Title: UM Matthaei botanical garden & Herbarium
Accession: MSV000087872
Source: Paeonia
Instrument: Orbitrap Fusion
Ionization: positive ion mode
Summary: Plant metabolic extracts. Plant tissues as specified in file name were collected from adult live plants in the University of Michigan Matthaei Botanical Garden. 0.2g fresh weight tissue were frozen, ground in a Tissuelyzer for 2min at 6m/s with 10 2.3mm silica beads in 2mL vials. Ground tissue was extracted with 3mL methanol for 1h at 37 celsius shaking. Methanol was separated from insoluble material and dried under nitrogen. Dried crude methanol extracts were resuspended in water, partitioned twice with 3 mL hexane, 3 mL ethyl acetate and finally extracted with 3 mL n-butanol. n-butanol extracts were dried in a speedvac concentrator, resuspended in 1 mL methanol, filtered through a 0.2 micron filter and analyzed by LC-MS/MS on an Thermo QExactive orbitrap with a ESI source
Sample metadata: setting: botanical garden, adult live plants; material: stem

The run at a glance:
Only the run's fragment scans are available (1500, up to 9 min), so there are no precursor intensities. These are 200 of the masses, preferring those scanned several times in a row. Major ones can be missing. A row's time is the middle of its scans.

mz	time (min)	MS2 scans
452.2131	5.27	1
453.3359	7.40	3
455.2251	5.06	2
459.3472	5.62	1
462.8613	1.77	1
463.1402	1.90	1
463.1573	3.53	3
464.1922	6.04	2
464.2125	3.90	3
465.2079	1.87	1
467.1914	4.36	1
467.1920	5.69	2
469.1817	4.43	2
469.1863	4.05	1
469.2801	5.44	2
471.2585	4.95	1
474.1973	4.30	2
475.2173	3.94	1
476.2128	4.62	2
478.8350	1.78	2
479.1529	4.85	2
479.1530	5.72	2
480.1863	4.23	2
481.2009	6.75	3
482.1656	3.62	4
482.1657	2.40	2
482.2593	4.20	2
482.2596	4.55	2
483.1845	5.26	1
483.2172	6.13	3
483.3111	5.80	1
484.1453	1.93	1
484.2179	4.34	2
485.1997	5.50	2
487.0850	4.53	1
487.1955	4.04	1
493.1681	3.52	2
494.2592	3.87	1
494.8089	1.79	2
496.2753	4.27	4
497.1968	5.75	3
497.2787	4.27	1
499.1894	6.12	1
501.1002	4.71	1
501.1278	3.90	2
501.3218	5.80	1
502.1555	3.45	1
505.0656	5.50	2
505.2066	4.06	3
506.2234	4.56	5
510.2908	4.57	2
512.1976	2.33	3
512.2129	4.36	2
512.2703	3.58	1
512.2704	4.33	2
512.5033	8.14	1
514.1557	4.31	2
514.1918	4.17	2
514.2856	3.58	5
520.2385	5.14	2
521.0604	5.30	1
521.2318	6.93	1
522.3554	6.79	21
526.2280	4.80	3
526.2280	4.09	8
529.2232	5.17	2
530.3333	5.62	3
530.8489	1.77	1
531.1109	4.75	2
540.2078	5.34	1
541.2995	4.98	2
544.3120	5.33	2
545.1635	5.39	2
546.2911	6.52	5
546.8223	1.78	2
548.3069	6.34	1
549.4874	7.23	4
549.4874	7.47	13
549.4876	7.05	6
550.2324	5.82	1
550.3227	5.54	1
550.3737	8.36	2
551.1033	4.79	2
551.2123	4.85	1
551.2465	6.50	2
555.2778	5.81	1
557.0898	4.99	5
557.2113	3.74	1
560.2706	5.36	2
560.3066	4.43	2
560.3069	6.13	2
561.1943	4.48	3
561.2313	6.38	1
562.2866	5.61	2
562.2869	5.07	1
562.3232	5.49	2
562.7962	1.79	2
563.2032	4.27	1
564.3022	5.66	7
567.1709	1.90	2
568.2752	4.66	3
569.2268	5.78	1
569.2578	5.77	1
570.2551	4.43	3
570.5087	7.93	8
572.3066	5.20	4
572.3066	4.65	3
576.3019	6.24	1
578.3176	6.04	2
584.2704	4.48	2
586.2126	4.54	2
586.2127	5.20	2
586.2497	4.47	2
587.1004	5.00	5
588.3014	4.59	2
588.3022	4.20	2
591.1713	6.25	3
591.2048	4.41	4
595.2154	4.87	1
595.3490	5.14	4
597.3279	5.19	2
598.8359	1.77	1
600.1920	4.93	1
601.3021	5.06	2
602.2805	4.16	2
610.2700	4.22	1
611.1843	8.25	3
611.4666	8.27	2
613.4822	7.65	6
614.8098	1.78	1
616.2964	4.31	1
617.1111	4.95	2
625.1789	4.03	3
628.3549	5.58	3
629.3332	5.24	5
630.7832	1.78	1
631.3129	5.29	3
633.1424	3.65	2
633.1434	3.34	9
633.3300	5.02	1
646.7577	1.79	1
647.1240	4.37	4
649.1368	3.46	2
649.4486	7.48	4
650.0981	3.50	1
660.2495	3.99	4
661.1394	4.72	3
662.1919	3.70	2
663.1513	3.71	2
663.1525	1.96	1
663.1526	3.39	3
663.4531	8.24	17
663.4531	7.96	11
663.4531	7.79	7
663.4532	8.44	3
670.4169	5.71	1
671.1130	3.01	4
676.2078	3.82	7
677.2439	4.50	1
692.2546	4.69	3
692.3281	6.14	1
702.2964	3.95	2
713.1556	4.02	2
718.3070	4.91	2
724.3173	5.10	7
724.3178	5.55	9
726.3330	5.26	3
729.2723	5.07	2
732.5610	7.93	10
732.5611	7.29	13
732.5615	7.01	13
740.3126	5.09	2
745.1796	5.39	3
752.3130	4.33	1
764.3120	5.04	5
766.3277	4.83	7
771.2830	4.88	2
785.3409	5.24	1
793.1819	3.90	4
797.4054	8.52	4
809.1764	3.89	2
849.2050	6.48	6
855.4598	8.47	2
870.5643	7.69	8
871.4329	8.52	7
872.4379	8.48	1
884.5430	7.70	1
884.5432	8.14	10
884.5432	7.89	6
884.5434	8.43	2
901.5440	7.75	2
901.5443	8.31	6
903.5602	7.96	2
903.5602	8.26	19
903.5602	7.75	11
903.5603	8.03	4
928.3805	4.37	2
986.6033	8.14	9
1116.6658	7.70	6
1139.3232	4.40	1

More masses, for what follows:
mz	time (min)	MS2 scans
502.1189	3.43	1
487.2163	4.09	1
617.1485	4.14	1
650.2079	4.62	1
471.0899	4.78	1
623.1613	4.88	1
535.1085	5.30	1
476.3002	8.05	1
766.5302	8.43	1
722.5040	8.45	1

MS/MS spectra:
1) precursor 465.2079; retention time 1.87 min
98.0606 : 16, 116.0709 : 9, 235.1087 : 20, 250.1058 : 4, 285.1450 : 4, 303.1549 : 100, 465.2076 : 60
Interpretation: [M+H]+ of C19H32N2O11; a weak lead is COC1=C(NC(CCC(N)=O)COC2OC(CO)C(O)C(O)C2O)CC(O)(CO)CC1=O or something close to it.
Annotated peaks:
- 465.2076 = precursor
- 303.1549 = C13H23N2O6+
- 285.1450 = C13H21N2O5+
- 235.1087 = C12H15N2O3+
- 116.0709 = C5H10NO2+
- 98.0606 = C5H8NO+
Candidates for C19H32N2O11 [M+H]+, with the chance of each:
- COC1=C(NC(CCC(N)=O)COC2OC(CO)C(O)C(O)C2O)CC(O)(CO)CC1=O: 0.38
- COC1=C(NC(CCC(N)=O)COC2C(CO)OC(O)C(O)C2O)CC(O)(CO)CC1=O: 0.18
- COC1=C(NC(CO)CCC(N)=O)CC(CO)(OC2C(CO)OC(O)C(O)C2O)CC1=O: 0.03
- none of these: 0.41

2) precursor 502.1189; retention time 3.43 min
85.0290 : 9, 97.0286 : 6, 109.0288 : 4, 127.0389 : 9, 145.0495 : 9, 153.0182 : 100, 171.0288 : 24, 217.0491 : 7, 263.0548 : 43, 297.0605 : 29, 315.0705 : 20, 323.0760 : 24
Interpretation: Tentative: [3,4,5-trihydroxy-6-(3,4,5-trihydroxybenzoyl)oxyoxan-2-yl]methyl 3,4,5-trihydroxybenzoate (C20H20O14, [M+NH4]+), O=C(OCC1OC(OC(=O)c2cc(O)c(O)c(O)c2)C(O)C(O)C1O)c1cc(O)c(O)c(O)c1, or a close isomer.
Annotated peaks:
- 315.0705 = C13H15O9+
- 297.0605 = C13H13O8+
- 171.0288 = C7H7O5+
- 153.0182 = C7H5O4+
- 145.0495 = C6H9O4+
- 127.0389 = C6H7O3+
- 109.0288 = C6H5O2+
- 97.0286 = C5H5O2+
- 85.0290 = C4H5O2+

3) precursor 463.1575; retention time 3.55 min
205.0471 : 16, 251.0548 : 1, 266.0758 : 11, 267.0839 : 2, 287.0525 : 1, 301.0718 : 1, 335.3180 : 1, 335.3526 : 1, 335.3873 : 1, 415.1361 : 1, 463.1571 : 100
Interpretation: [M+Na]+ of C21H28O10; best candidate, uncertain: COc1cc(C(O)C(CO)Oc2c(OC)cc(C(O)C(O)CO)cc2OC)ccc1O.
Annotated peaks:
- 463.1571 = precursor
- 415.1361 = C20H24NaO8+
- 287.0525 = C13H12NaO6+
- 267.0839 = C11H16NaO6+
- 266.0758 = C11H15NaO6+•
- 251.0548 = C12H11O6+
- 205.0471 = C9H10NaO4+
Candidates for C21H28O10 [M+Na]+, with the chance of each:
- COc1cc(C(O)C(CO)Oc2c(OC)cc(C(O)C(O)CO)cc2OC)ccc1O: 0.59
- none of these: 0.41

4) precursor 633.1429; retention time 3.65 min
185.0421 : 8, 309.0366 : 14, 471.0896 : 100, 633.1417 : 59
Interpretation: [M+Na]+ of C27H30O16; probably kaempferol 3,7-di-O-glucoside, O=c1c(OC2OC(CO)C(O)C(O)C2O)c(-c2ccc(O)cc2)oc2cc(OC3OC(CO)C(O)C(O)C3O)cc(O)c12 or a near isomer. Class: Flavonoids.
Annotated peaks:
- 633.1417 = precursor
- 471.0896 = C21H20NaO11+
- 309.0366 = C15H10NaO6+
- 185.0421 = C6H10NaO5+
Candidates for C27H30O16 [M+Na]+, with the chance of each:
- kaempferol 3,7-di-O-glucoside, O=c1c(OC2OC(CO)C(O)C(O)C2O)c(-c2ccc(O)cc2)oc2cc(OC3OC(CO)C(O)C(O)C3O)cc(O)c12: 0.16
- Cyanidin-3,5-di-O-glucoside, [O-]c1cc(-c2[o+]c3cc(O)cc(OC4OC(CO)C(O)C(O)C4O)c3cc2OC2OC(CO)C(O)C(O)C2O)ccc1O: 0.10
- none of these: 0.74

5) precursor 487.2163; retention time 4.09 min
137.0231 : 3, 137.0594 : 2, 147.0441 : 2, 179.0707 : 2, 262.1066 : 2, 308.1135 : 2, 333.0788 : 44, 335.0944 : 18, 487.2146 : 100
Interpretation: [M+Na]+ of C21H36O11; a weak lead is C=CC(C)(CCC=C(C)CO)OC1OC(COC2OCC(O)C(O)C2O)C(O)C(O)C1O or something close to it. Class: Fatty Acyls.
Annotated peaks:
- 487.2146 = precursor
- 335.0944 = C11H20NaO10+
- 333.0788 = C11H18NaO10+
- 179.0707 = C10H11O3+
- 147.0441 = C9H7O2+
- 137.0594 = C8H9O2+
- 137.0231 = C7H5O3+
Candidates for C21H36O11 [M+Na]+, with the chance of each:
- C=CC(C)(CCC=C(C)CO)OC1OC(COC2OCC(O)C(O)C2O)C(O)C(O)C1O: 0.17
- none of these: 0.83

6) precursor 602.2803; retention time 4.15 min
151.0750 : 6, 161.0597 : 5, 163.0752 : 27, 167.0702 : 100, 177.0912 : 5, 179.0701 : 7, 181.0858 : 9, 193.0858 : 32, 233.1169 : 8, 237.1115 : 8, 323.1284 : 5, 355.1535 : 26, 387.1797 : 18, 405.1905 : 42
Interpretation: [M+NH4]+ of C28H40O13; a weak lead is COc1cc(CC(CO)C(COC2OC(CO)C(O)C(O)C2O)Cc2cc(OC)c(O)c(OC)c2)cc(OC)c1O or something close to it. Class: Lignan glycosides.
Annotated peaks:
- 405.1905 = C22H29O7+
- 323.1284 = C20H19O4+
- 237.1115 = C13H17O4+
- 233.1169 = C14H17O3+
- 193.0858 = C11H13O3+
- 181.0858 = C10H13O3+
- 179.0701 = C10H11O3+
- 177.0912 = C11H13O2+
- 167.0702 = C9H11O3+
- 163.0752 = C10H11O2+
- 161.0597 = C10H9O2+
- 151.0750 = C9H11O2+
Candidates for C28H40O13 [M+NH4]+, with the chance of each:
- COc1cc(CC(CO)C(COC2OC(CO)C(O)C(O)C2O)Cc2cc(OC)c(O)c(OC)c2)cc(OC)c1O: 0.23
- COCC(Cc1cc(OC)c(O)c(OC)c1)C(COC1OC(CO)C(O)C(O)C1O)Cc1cc(O)c(O)c(OC)c1: 0.04
- COc1cc(CC(CO)C(CO)Cc2cc(OC)c(OC3OC(CO)C(O)C(O)C3O)c(OC)c2)cc(OC)c1O: 0.03
- none of these: 0.70

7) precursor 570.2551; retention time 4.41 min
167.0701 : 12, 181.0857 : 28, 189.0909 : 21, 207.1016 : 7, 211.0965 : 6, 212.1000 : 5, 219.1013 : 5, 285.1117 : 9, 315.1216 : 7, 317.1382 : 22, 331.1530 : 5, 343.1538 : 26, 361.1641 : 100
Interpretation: [M+NH4]+ of C27H36O12; a weak lead is COc1cc(C2Oc3c(OC)cc(CCCO)cc3C2COC2OC(CO)C(O)C(O)C2O)cc(OC)c1O or something close to it. Class: 2-arylbenzofuran flavonoids.
Annotated peaks:
- 361.1641 = C20H25O6+
- 343.1538 = C20H23O5+
- 331.1530 = C19H23O5+
- 317.1382 = C18H21O5+
- 315.1216 = C18H19O5+
- 285.1117 = C17H17O4+
- 219.1013 = C13H15O3+
- 211.0965 = C11H15O4+
- 207.1016 = C12H15O3+
- 189.0909 = C12H13O2+
- 181.0857 = C10H13O3+
- 167.0701 = C9H11O3+

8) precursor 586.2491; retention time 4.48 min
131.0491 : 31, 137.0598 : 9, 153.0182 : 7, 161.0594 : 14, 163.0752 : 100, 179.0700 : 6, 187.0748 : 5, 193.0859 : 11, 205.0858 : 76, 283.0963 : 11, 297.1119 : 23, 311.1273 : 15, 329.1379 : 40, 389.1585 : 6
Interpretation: [M+NH4]+ of C27H36O13; a weak lead is COc1cc(C=CCO)ccc1OC(CO)C(OC1OC(CO)C(O)C(O)C1O)c1cc(OC)c(O)c(OC)c1 or something close to it.
Annotated peaks:
- 389.1585 = C21H25O7+
- 329.1379 = C19H21O5+
- 311.1273 = C19H19O4+
- 297.1119 = C18H17O4+
- 283.0963 = C17H15O4+
- 205.0858 = C12H13O3+
- 193.0859 = C11H13O3+
- 187.0748 = C12H11O2+
- 179.0700 = C10H11O3+
- 163.0752 = C10H11O2+
- 161.0594 = C10H9O2+
- 153.0182 = C7H5O4+
- 137.0598 = C8H9O2+
- 131.0491 = C9H7O+
Candidates for C27H36O13 [M+NH4]+, with the chance of each:
- COc1cc(C=CCO)ccc1OC(CO)C(OC1OC(CO)C(O)C(O)C1O)c1cc(OC)c(O)c(OC)c1: 0.32
- COc1cc(C=CCO)ccc1OC(CO)C(O)c1cc(OC)c(OC2OC(CO)C(O)C(O)C2O)c(OC)c1: 0.07
- none of these: 0.61

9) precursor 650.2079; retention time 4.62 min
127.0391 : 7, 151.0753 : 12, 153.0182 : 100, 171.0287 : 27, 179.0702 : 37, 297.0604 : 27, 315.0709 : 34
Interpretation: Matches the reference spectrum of Galloylpaeoniflorin. Formula C30H32O15, ion [M+NH4]+, structure CC12CC3(O)OC(O1)C1(COC(=O)c4ccccc4)C3CC21OC1OC(COC(=O)c2cc(O)c(O)c(O)c2)C(O)C(O)C1O. Regioisomers cannot be ruled out by MS2.
Annotated peaks:
- 315.0709 = C13H15O9+
- 297.0604 = C13H13O8+
- 179.0702 = C10H11O3+
- 171.0287 = C7H7O5+
- 153.0182 = C7H5O4+
- 151.0753 = C9H11O2+
- 127.0391 = C6H7O3+

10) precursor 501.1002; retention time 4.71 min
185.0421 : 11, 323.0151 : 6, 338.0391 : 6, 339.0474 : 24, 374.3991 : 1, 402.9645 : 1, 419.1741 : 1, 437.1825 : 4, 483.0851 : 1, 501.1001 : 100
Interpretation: [M+Na]+ of C22H22O12; a weak lead is Isorhamnetin-3-O-glucoside, COc1cc(-c2oc3cc(O)cc(O)c3c(=O)c2OC2OC(CO)C(O)C(O)C2O)ccc1O or something close to it. Class: Flavonoids.
Annotated peaks:
- 501.1001 = precursor
- 339.0474 = C16H12NaO7+
- 338.0391 = C16H11NaO7+•
- 323.0151 = C15H8NaO7+
- 185.0421 = C6H10NaO5+

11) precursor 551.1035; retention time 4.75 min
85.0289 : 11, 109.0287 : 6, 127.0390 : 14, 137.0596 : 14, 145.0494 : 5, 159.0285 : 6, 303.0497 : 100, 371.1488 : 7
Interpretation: [M+H]+ of Quercetin 3-O-malonylglucoside (C24H22O15); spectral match. O=C(O)CC(=O)OCC1OC(Oc2c(-c3ccc(O)c(O)c3)oc3cc(O)cc(O)c3c2=O)C(O)C(O)C1O No standard was run, so an isomer is possible. Belongs to Phenylpropanoids and polyketides > Flavonoids.
Annotated peaks:
- 303.0497 = C15H11O7+
- 159.0285 = C6H7O5+
- 145.0494 = C6H9O4+
- 127.0390 = C6H7O3+
- 109.0287 = C6H5O2+
- 85.0289 = C4H5O2+

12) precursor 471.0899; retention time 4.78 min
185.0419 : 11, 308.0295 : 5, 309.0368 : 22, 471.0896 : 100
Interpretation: [M+Na]+ of C21H20O11; probably Kaempferol-3-O-glucoside, O=c1c(OC2OC(CO)C(O)C(O)C2O)c(-c2ccc(O)cc2)oc2cc(O)cc(O)c12 or a near isomer. Class: Flavonoids.
Annotated peaks:
- 471.0896 = precursor
- 309.0368 = C15H10NaO6+
- 308.0295 = C15H9NaO6+•
- 185.0419 = C6H10NaO5+

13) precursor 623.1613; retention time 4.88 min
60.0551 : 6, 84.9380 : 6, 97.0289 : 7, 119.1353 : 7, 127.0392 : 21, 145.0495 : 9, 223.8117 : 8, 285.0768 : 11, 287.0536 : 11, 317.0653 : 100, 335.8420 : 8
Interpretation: [M+H]+ of C28H30O16; a weak lead is COc1cc(-c2oc3cc(O)cc(O)c3c(=O)c2OC2OC(COC(=O)CC(C)(O)CC(=O)O)C(O)C(O)C2O)ccc1O or something close to it.
Annotated peaks:
- 317.0653 = C16H13O7+
- 285.0768 = C16H13O5+
- 145.0495 = C6H9O4+
- 127.0392 = C6H7O3+
- 97.0289 = C5H5O2+
Candidates for C28H30O16 [M+H]+, with the chance of each:
- COc1cc(-c2oc3cc(O)cc(O)c3c(=O)c2OC2OC(COC(=O)CC(C)(O)CC(=O)O)C(O)C(O)C2O)ccc1O: 0.19
- none of these: 0.81

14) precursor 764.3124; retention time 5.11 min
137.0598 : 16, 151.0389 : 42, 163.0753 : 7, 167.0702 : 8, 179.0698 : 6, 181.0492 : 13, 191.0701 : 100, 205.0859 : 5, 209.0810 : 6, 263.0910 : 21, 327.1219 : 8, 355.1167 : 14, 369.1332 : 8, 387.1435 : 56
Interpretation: [M+NH4]+ of C37H46O16; a weak lead is COc1cc(C2OC(c3cc(OC)c(OC(CO)C(O)c4ccc(OC5OC(CO)C(O)C(O)C5O)c(OC)c4)c(OC)c3)C3COCC23)ccc1O or something close to it. Class: Lignan glycosides.
Annotated peaks:
- 387.1435 = C21H23O7+
- 369.1332 = C21H21O6+
- 355.1167 = C20H19O6+
- 327.1219 = C19H19O5+
- 263.0910 = C14H15O5+
- 209.0810 = C11H13O4+
- 205.0859 = C12H13O3+
- 191.0701 = C11H11O3+
- 181.0492 = C9H9O4+
- 179.0698 = C10H11O3+
- 167.0702 = C9H11O3+
- 163.0753 = C10H11O2+
- 151.0389 = C8H7O3+
- 137.0598 = C8H9O2+

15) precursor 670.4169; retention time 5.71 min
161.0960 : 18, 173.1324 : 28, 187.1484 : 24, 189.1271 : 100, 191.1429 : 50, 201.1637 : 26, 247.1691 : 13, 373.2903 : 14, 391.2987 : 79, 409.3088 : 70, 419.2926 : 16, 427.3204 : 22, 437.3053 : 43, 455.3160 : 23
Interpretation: [M+NH4]+ of C35H56O11; a weak lead is CC1(C)CCC2(C(=O)OC3OC(CO)C(O)C(O)C3O)CCC3(C)C(=CCC4C5(C)CC(O)C(O)C(C)(O)C5CCC43C)C2C1O or something close to it. Class: Prenol lipids.
Annotated peaks:
- 427.3204 = C28H43O3+
- 247.1691 = C16H23O2+
- 201.1637 = C15H21+
- 191.1429 = C13H19O+
- 189.1271 = C13H17O+
- 187.1484 = C14H19+
- 173.1324 = C13H17+
- 161.0960 = C11H13O+
Candidates for C35H56O11 [M+NH4]+, with the chance of each:
- CC1(C)CCC2(C(=O)OC3OC(CO)C(O)C(O)C3O)CCC3(C)C(=CCC4C5(C)CC(O)C(O)C(C)(O)C5CCC43C)C2C1O: 0.10
- CC1CCC2(C(=O)OC3OC(CO)C(O)C(O)C3O)CCC3(C)C(=CCC4C5(C)CC(O)C(O)C(C)(CO)C5CCC43C)C2C1O: 0.07
- none of these: 0.83

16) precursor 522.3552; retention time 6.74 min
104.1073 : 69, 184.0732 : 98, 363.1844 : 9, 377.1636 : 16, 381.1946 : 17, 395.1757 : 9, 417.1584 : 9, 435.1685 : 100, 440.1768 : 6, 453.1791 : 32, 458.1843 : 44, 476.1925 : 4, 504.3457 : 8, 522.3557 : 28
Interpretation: lysophosphatidylcholine; LPC 18:1; C26H52NO7P; [M+H]+. Double-bond position and branching are not determined.
Annotated peaks:
- 522.3557 = precursor
- 504.3457 = C26H51NO6P+
- 184.0732 = C5H15NO4P+
- 104.1073 = C5H14NO+

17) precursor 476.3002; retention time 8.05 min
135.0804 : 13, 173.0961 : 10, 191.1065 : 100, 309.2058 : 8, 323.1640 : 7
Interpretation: [M+NH4]+ of C27H38O6, probably CCCCOCCOCC(O)COc1ccc(C(C)(C)c2ccc(OCC3CO3)cc2)cc1.
Annotated peaks:
- 309.2058 = C18H29O4+ from *C(C)(C)c1ccc(OCC(O)COCCOCCCC)cc1
- 191.1065 = C12H15O2+ from *C(C)(C)c1ccc(OCC2CO2)cc1
- 173.0961 = C12H13O+
- 135.0804 = C9H11O+
Candidates for C27H38O6 [M+NH4]+, with the chance of each:
- CCCCOCCOCC(O)COc1ccc(C(C)(C)c2ccc(OCC3CO3)cc2)cc1: 0.78
- none of these: 0.22

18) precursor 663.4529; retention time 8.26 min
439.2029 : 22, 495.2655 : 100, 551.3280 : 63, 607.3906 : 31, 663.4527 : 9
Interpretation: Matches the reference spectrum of Tris(2,4-di-tert-butylphenyl)phosphate. Formula C42H63O4P, ion [M+H]+, structure CC(C)(C)c1ccc(OP(=O)(Oc2ccc(C(C)(C)C)cc2C(C)(C)C)Oc2ccc(C(C)(C)C)cc2C(C)(C)C)c(C(C)(C)C)c1.
Annotated peaks:
- 663.4527 = precursor
- 607.3906 = C38H56O4P+
- 551.3280 = C34H48O4P+
- 495.2655 = C30H40O4P+
- 439.2029 = C26H32O4P+

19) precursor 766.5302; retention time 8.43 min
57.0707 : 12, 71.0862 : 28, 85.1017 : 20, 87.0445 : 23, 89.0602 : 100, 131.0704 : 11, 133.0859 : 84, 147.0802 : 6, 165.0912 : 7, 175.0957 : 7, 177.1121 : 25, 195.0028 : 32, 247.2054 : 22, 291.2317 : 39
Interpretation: [M+NH4]+ of C39H72O13; a weak lead is CCCCCCCCCc1ccc(OCCOCCOCCOCCOCCOCCOCCOCCOCCOCCOCCOCCO)cc1 or something close to it.
Annotated peaks:
- 291.2317 = C19H31O2+
- 247.2054 = C17H27O+
- 177.1121 = C8H17O4+
- 165.0912 = C10H13O2+
- 147.0802 = C10H11O+
- 133.0859 = C6H13O3+
- 131.0704 = C6H11O3+
- 89.0602 = C4H9O2+
- 87.0445 = C4H7O2+
- 85.1017 = C6H13+
- 71.0862 = C5H11+
- 57.0707 = C4H9+
Candidates for C39H72O13 [M+NH4]+, with the chance of each:
- CCCCCCCCCc1ccc(OCCOCCOCCOCCOCCOCCOCCOCCOCCOCCOCCOCCO)cc1: 0.33
- CCCCCCC(C)(C)c1ccc(OCCOCCOCCOCCOCCOCCOCCOCCOCCOCCOCCOCCO)cc1: 0.04
- none of these: 0.63

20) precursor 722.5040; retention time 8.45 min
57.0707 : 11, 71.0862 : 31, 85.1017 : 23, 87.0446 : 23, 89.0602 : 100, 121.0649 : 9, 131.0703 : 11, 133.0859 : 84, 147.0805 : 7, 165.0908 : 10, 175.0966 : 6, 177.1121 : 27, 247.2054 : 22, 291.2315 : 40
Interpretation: [M+NH4]+ of C37H68O12; a weak lead is CCCCCCCCCc1ccc(OCCOCCOCCOCCOCCOCCOCCOCCOCCOCCOCCO)cc1 or something close to it. Class: Phenol ethers.
Annotated peaks:
- 291.2315 = C19H31O2+
- 247.2054 = C17H27O+
- 177.1121 = C8H17O4+
- 175.0966 = C8H15O4+
- 165.0908 = C10H13O2+
- 147.0805 = C10H11O+
- 133.0859 = C6H13O3+
- 131.0703 = C6H11O3+
- 121.0649 = C8H9O+
- 89.0602 = C4H9O2+
- 87.0446 = C4H7O2+
- 85.1017 = C6H13+
- 71.0862 = C5H11+
- 57.0707 = C4H9+
Candidates for C37H68O12 [M+NH4]+, with the chance of each:
- CCCCCCCCCc1ccc(OCCOCCOCCOCCOCCOCCOCCOCCOCCOCCOCCO)cc1: 0.37
- CCCCCCC(C)(C)c1ccc(OCCOCCOCCOCCOCCOCCOCCOCCOCCOCCOCCO)cc1: 0.11
- CCC(C)CCC(CC)c1ccc(OCCOCCOCCOCCOCCOCCOCCOCCOCCOCCOCCO)cc1: 0.06
- none of these: 0.46

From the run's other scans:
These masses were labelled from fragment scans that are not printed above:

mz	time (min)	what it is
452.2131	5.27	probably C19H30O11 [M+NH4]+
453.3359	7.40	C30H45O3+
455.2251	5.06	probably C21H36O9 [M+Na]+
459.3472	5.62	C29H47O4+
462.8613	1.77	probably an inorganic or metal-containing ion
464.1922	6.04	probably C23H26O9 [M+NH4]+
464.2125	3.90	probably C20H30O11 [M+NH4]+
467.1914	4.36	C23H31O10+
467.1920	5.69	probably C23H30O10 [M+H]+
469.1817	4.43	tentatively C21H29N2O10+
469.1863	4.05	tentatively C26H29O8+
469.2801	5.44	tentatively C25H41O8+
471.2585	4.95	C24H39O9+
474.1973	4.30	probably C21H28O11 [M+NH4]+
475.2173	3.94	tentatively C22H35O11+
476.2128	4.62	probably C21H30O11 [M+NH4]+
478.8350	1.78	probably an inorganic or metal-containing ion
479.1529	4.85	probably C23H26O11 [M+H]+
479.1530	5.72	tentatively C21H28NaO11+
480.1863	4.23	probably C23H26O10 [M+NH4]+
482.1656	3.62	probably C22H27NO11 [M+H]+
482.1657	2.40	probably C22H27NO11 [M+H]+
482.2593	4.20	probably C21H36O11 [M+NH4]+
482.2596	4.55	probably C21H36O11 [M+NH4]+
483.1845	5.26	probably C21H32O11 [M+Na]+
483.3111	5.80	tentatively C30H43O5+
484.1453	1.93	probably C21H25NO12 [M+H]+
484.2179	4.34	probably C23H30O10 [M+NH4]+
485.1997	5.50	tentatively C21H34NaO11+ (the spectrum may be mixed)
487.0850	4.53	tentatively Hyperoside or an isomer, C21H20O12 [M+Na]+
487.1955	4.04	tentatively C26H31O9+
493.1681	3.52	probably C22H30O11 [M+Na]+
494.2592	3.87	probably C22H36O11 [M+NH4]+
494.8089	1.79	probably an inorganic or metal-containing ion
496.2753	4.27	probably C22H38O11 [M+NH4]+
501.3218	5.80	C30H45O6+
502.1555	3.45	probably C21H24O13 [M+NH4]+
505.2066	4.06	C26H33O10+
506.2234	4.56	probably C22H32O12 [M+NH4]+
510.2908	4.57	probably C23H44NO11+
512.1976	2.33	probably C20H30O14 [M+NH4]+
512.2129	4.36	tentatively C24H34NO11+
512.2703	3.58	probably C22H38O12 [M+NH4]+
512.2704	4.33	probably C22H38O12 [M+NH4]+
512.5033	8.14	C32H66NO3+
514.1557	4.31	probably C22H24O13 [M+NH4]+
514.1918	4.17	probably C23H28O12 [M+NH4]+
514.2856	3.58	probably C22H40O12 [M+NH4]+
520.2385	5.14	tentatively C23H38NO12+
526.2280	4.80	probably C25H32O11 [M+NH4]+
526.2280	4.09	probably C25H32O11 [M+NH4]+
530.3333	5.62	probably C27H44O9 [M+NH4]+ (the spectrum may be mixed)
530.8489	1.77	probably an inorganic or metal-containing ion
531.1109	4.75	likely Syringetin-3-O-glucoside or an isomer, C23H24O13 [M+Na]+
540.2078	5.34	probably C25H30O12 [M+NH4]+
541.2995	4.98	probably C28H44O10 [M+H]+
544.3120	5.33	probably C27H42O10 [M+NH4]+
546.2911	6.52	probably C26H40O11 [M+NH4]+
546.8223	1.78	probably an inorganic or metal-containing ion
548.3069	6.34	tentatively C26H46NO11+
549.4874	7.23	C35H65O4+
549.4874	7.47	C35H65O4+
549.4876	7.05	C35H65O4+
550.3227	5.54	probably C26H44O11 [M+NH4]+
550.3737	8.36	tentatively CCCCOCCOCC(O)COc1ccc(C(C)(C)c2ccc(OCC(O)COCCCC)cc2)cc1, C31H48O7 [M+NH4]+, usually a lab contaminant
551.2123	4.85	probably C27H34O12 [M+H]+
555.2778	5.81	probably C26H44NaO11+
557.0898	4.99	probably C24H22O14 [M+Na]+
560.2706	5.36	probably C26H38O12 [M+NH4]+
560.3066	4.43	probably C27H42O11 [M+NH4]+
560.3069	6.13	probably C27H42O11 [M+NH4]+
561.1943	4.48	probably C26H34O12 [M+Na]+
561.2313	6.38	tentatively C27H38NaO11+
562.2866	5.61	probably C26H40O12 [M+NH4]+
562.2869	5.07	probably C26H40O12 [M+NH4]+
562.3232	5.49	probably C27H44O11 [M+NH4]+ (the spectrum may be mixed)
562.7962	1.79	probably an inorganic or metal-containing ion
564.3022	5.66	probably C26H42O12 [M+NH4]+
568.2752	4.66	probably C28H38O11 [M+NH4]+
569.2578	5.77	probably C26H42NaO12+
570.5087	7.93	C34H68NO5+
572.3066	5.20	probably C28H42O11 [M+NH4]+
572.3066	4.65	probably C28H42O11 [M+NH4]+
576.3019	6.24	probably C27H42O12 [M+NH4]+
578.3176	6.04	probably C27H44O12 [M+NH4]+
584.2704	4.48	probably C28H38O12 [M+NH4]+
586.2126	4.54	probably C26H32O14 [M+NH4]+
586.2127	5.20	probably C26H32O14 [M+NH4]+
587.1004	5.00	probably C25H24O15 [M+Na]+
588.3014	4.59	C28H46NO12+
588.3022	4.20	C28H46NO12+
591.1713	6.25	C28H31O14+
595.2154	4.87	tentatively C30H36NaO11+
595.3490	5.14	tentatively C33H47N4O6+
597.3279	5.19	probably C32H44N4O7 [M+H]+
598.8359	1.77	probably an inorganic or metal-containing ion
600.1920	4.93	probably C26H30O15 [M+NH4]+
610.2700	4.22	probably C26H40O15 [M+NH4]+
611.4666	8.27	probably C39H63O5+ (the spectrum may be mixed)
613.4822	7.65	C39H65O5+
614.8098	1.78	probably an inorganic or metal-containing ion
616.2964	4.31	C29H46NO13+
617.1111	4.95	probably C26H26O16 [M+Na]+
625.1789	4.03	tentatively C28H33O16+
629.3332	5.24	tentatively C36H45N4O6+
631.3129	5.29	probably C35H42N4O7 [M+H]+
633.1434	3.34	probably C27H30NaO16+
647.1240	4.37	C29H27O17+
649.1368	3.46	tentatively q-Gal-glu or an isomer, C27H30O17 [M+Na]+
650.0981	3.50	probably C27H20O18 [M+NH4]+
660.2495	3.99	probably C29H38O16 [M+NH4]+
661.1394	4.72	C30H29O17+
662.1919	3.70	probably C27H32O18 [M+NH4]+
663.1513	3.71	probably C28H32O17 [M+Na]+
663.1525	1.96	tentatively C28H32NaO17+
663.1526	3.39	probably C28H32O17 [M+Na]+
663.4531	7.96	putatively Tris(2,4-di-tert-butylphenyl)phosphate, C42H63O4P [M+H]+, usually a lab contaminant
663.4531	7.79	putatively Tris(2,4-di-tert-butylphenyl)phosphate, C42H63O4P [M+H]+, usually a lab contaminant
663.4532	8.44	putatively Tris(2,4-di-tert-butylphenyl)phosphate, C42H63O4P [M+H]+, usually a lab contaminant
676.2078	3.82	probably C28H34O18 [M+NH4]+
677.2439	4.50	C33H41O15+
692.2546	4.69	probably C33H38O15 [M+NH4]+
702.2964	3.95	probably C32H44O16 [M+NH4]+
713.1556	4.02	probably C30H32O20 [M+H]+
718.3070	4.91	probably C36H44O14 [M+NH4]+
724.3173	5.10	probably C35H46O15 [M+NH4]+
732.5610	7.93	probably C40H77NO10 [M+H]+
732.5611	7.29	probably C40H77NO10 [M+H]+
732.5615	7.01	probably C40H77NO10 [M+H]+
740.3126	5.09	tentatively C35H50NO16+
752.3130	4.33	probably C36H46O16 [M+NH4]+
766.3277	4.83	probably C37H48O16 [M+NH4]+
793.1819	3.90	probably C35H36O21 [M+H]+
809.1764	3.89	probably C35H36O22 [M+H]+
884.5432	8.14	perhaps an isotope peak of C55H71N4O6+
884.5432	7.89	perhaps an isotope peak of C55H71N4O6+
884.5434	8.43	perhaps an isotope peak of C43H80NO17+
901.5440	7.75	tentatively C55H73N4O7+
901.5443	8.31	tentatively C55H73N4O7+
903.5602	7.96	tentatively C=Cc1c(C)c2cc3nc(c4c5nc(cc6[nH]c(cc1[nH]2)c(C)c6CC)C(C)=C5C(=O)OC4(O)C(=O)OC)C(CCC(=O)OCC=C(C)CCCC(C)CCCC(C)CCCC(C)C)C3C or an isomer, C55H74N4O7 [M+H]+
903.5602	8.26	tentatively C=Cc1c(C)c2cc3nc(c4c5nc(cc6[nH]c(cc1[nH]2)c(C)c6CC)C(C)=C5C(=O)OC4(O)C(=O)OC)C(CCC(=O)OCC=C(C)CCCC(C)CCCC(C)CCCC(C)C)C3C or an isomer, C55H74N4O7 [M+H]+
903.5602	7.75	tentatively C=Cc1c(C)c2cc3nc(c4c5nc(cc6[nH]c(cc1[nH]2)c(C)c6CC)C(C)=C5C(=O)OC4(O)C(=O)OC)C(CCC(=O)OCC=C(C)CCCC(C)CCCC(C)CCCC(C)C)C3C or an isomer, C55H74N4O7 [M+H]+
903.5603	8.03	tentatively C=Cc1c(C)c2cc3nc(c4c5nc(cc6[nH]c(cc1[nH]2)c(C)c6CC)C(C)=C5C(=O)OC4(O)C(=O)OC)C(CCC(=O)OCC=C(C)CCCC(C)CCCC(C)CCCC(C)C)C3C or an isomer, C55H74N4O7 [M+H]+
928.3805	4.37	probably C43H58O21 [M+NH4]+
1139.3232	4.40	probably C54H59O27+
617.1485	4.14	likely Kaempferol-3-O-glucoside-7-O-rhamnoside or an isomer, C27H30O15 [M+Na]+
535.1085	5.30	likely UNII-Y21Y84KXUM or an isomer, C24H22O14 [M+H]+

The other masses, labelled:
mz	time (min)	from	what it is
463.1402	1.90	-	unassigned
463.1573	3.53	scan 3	tentatively COc1cc(C(O)C(CO)Oc2c(OC)cc(C(O)C(O)CO)cc2OC)ccc1O, C21H28O10 [M+Na]+
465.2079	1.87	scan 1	tentatively COC1=C(NC(CCC(N)=O)COC2OC(CO)C(O)C(O)C2O)CC(O)(CO)CC1=O or an isomer, C19H32N2O11 [M+H]+
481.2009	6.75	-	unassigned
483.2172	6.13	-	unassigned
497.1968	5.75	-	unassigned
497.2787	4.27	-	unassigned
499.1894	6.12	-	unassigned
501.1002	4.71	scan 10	tentatively Isorhamnetin-3-O-glucoside or an isomer, C22H22O12 [M+Na]+
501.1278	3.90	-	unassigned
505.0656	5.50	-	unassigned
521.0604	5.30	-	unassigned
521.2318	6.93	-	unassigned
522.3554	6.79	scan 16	LPC 18:1, C26H52NO7P [M+H]+
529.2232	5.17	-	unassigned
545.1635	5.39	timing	probably [M+Na]+ of the molecule that gives 540.2078 (C25H30O12)
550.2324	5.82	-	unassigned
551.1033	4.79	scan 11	putatively Quercetin 3-O-malonylglucoside or an isomer, C24H22O15 [M+H]+
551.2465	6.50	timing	probably [M+Na]+ of the molecule that gives 546.2911 (C26H40O11)
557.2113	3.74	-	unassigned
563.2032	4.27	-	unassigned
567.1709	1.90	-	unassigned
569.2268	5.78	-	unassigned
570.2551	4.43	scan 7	tentatively COc1cc(C2Oc3c(OC)cc(CCCO)cc3C2COC2OC(CO)C(O)C(O)C2O)cc(OC)c1O or an isomer, C27H36O12 [M+NH4]+
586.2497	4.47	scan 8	tentatively COc1cc(C=CCO)ccc1OC(CO)C(OC1OC(CO)C(O)C(O)C1O)c1cc(OC)c(O)c(OC)c1 or an isomer, C27H36O13 [M+NH4]+
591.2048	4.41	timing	probably [M+Na]+ of the molecule that gives 586.2497 (C27H36O13)
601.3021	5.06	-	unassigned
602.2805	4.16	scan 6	tentatively COc1cc(CC(CO)C(COC2OC(CO)C(O)C(O)C2O)Cc2cc(OC)c(O)c(OC)c2)cc(OC)c1O or an isomer, C28H40O13 [M+NH4]+
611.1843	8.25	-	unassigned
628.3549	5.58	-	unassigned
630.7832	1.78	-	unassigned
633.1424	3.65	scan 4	likely kaempferol 3,7-di-O-glucoside or an isomer, C27H30O16 [M+Na]+
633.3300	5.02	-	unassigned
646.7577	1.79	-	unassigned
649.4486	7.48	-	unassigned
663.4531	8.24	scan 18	putatively Tris(2,4-di-tert-butylphenyl)phosphate, C42H63O4P [M+H]+, usually a lab contaminant
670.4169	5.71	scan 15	tentatively CC1(C)CCC2(C(=O)OC3OC(CO)C(O)C(O)C3O)CCC3(C)C(=CCC4C5(C)CC(O)C(O)C(C)(O)C5CCC43C)C2C1O or an isomer, C35H56O11 [M+NH4]+
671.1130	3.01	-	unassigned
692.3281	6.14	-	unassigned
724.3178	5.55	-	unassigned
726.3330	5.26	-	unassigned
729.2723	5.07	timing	probably [M+Na]+ of the molecule that gives 724.3173 (C35H46O15)
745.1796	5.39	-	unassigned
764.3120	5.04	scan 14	tentatively COc1cc(C2OC(c3cc(OC)c(OC(CO)C(O)c4ccc(OC5OC(CO)C(O)C(O)C5O)c(OC)c4)c(OC)c3)C3COCC23)ccc1O or an isomer, C37H46O16 [M+NH4]+
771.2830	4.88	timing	probably [M+Na]+ of the molecule that gives 766.3277 (C37H48O16)
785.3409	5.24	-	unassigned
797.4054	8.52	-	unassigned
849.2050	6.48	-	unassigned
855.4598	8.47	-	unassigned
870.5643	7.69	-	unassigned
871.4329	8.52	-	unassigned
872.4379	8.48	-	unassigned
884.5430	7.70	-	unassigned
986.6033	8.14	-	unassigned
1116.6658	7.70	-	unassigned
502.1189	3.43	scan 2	tentatively [3,4,5-trihydroxy-6-(3,4,5-trihydroxybenzoyl)oxyoxan-2-yl]methyl 3,4,5-trihydroxybenzoate or an isomer, C20H20O14 [M+NH4]+
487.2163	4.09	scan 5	tentatively C=CC(C)(CCC=C(C)CO)OC1OC(COC2OCC(O)C(O)C2O)C(O)C(O)C1O or an isomer, C21H36O11 [M+Na]+
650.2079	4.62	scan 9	putatively Galloylpaeoniflorin or an isomer, C30H32O15 [M+NH4]+
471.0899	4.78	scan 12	likely Kaempferol-3-O-glucoside or an isomer, C21H20O11 [M+Na]+
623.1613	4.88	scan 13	tentatively COc1cc(-c2oc3cc(O)cc(O)c3c(=O)c2OC2OC(COC(=O)CC(C)(O)CC(=O)O)C(O)C(O)C2O)ccc1O or an isomer, C28H30O16 [M+H]+
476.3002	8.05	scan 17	likely CCCCOCCOCC(O)COc1ccc(C(C)(C)c2ccc(OCC3CO3)cc2)cc1, C27H38O6 [M+NH4]+, usually a lab contaminant
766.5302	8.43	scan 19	tentatively CCCCCCCCCc1ccc(OCCOCCOCCOCCOCCOCCOCCOCCOCCOCCOCCOCCO)cc1 or an isomer, C39H72O13 [M+NH4]+, usually a lab contaminant
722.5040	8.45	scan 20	tentatively CCCCCCCCCc1ccc(OCCOCCOCCOCCOCCOCCOCCOCCOCCOCCOCCO)cc1 or an isomer, C37H68O12 [M+NH4]+, usually a lab contaminant

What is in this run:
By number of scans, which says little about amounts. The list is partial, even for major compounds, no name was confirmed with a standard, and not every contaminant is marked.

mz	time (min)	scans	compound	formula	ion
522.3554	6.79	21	LPC 18:1	C26H52NO7P	[M+H]+
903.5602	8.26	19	tentatively C=Cc1c(C)c2cc3nc(c4c5nc(cc6[nH]c(cc1[nH]2)c(C)c6CC)C(C)=C5C(=O)OC4(O)C(=O)OC)C(CCC(=O)OCC=C(C)CCCC(C)CCCC(C)CCCC(C)C)C3C or an isomer	C55H74N4O7	[M+H]+
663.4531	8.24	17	putatively Tris(2,4-di-tert-butylphenyl)phosphate, usually a lab contaminant	C42H63O4P	[M+H]+
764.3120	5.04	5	tentatively COc1cc(C2OC(c3cc(OC)c(OC(CO)C(O)c4ccc(OC5OC(CO)C(O)C(O)C5O)c(OC)c4)c(OC)c3)C3COCC23)ccc1O or an isomer	C37H46O16	[M+NH4]+
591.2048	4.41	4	tentatively COc1cc(C=CCO)ccc1OC(CO)C(OC1OC(CO)C(O)C(O)C1O)c1cc(OC)c(O)c(OC)c1 or an isomer	C27H36O13	probably [M+Na]+
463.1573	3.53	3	tentatively COc1cc(C(O)C(CO)Oc2c(OC)cc(C(O)C(O)CO)cc2OC)ccc1O	C21H28O10	[M+Na]+
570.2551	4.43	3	tentatively COc1cc(C2Oc3c(OC)cc(CCCO)cc3C2COC2OC(CO)C(O)C(O)C2O)cc(OC)c1O or an isomer	C27H36O12	[M+NH4]+
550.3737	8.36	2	tentatively CCCCOCCOCC(O)COc1ccc(C(C)(C)c2ccc(OCC(O)COCCCC)cc2)cc1, usually a lab contaminant	C31H48O7	[M+NH4]+
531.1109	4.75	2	likely Syringetin-3-O-glucoside or an isomer	C23H24O13	[M+Na]+
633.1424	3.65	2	likely kaempferol 3,7-di-O-glucoside or an isomer	C27H30O16	[M+Na]+
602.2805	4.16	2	tentatively COc1cc(CC(CO)C(COC2OC(CO)C(O)C(O)C2O)Cc2cc(OC)c(O)c(OC)c2)cc(OC)c1O or an isomer	C28H40O13	[M+NH4]+
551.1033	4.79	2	putatively Quercetin 3-O-malonylglucoside or an isomer	C24H22O15	[M+H]+
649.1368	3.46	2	tentatively q-Gal-glu or an isomer	C27H30O17	[M+Na]+
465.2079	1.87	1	tentatively COC1=C(NC(CCC(N)=O)COC2OC(CO)C(O)C(O)C2O)CC(O)(CO)CC1=O or an isomer	C19H32N2O11	[M+H]+
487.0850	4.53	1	tentatively Hyperoside or an isomer	C21H20O12	[M+Na]+
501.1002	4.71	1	tentatively Isorhamnetin-3-O-glucoside or an isomer	C22H22O12	[M+Na]+
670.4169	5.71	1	tentatively CC1(C)CCC2(C(=O)OC3OC(CO)C(O)C(O)C3O)CCC3(C)C(=CCC4C5(C)CC(O)C(O)C(C)(O)C5CCC43C)C2C1O or an isomer	C35H56O11	[M+NH4]+
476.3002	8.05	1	likely CCCCOCCOCC(O)COc1ccc(C(C)(C)c2ccc(OCC3CO3)cc2)cc1, usually a lab contaminant	C27H38O6	[M+NH4]+
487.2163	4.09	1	tentatively C=CC(C)(CCC=C(C)CO)OC1OC(COC2OCC(O)C(O)C2O)C(O)C(O)C1O or an isomer	C21H36O11	[M+Na]+
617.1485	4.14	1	likely Kaempferol-3-O-glucoside-7-O-rhamnoside or an isomer	C27H30O15	[M+Na]+
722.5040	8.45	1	tentatively CCCCCCCCCc1ccc(OCCOCCOCCOCCOCCOCCOCCOCCOCCOCCOCCO)cc1 or an isomer, usually a lab contaminant	C37H68O12	[M+NH4]+
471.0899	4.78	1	likely Kaempferol-3-O-glucoside or an isomer	C21H20O11	[M+Na]+
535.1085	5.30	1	likely UNII-Y21Y84KXUM or an isomer	C24H22O14	[M+H]+
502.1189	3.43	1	tentatively [3,4,5-trihydroxy-6-(3,4,5-trihydroxybenzoyl)oxyoxan-2-yl]methyl 3,4,5-trihydroxybenzoate or an isomer	C20H20O14	[M+NH4]+
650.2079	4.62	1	putatively Galloylpaeoniflorin or an isomer	C30H32O15	[M+NH4]+
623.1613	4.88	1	tentatively COc1cc(-c2oc3cc(O)cc(O)c3c(=O)c2OC2OC(COC(=O)CC(C)(O)CC(=O)O)C(O)C(O)C2O)ccc1O or an isomer	C28H30O16	[M+H]+
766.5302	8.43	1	tentatively CCCCCCCCCc1ccc(OCCOCCOCCOCCOCCOCCOCCOCCOCCOCCOCCOCCO)cc1 or an isomer, usually a lab contaminant	C39H72O13	[M+NH4]+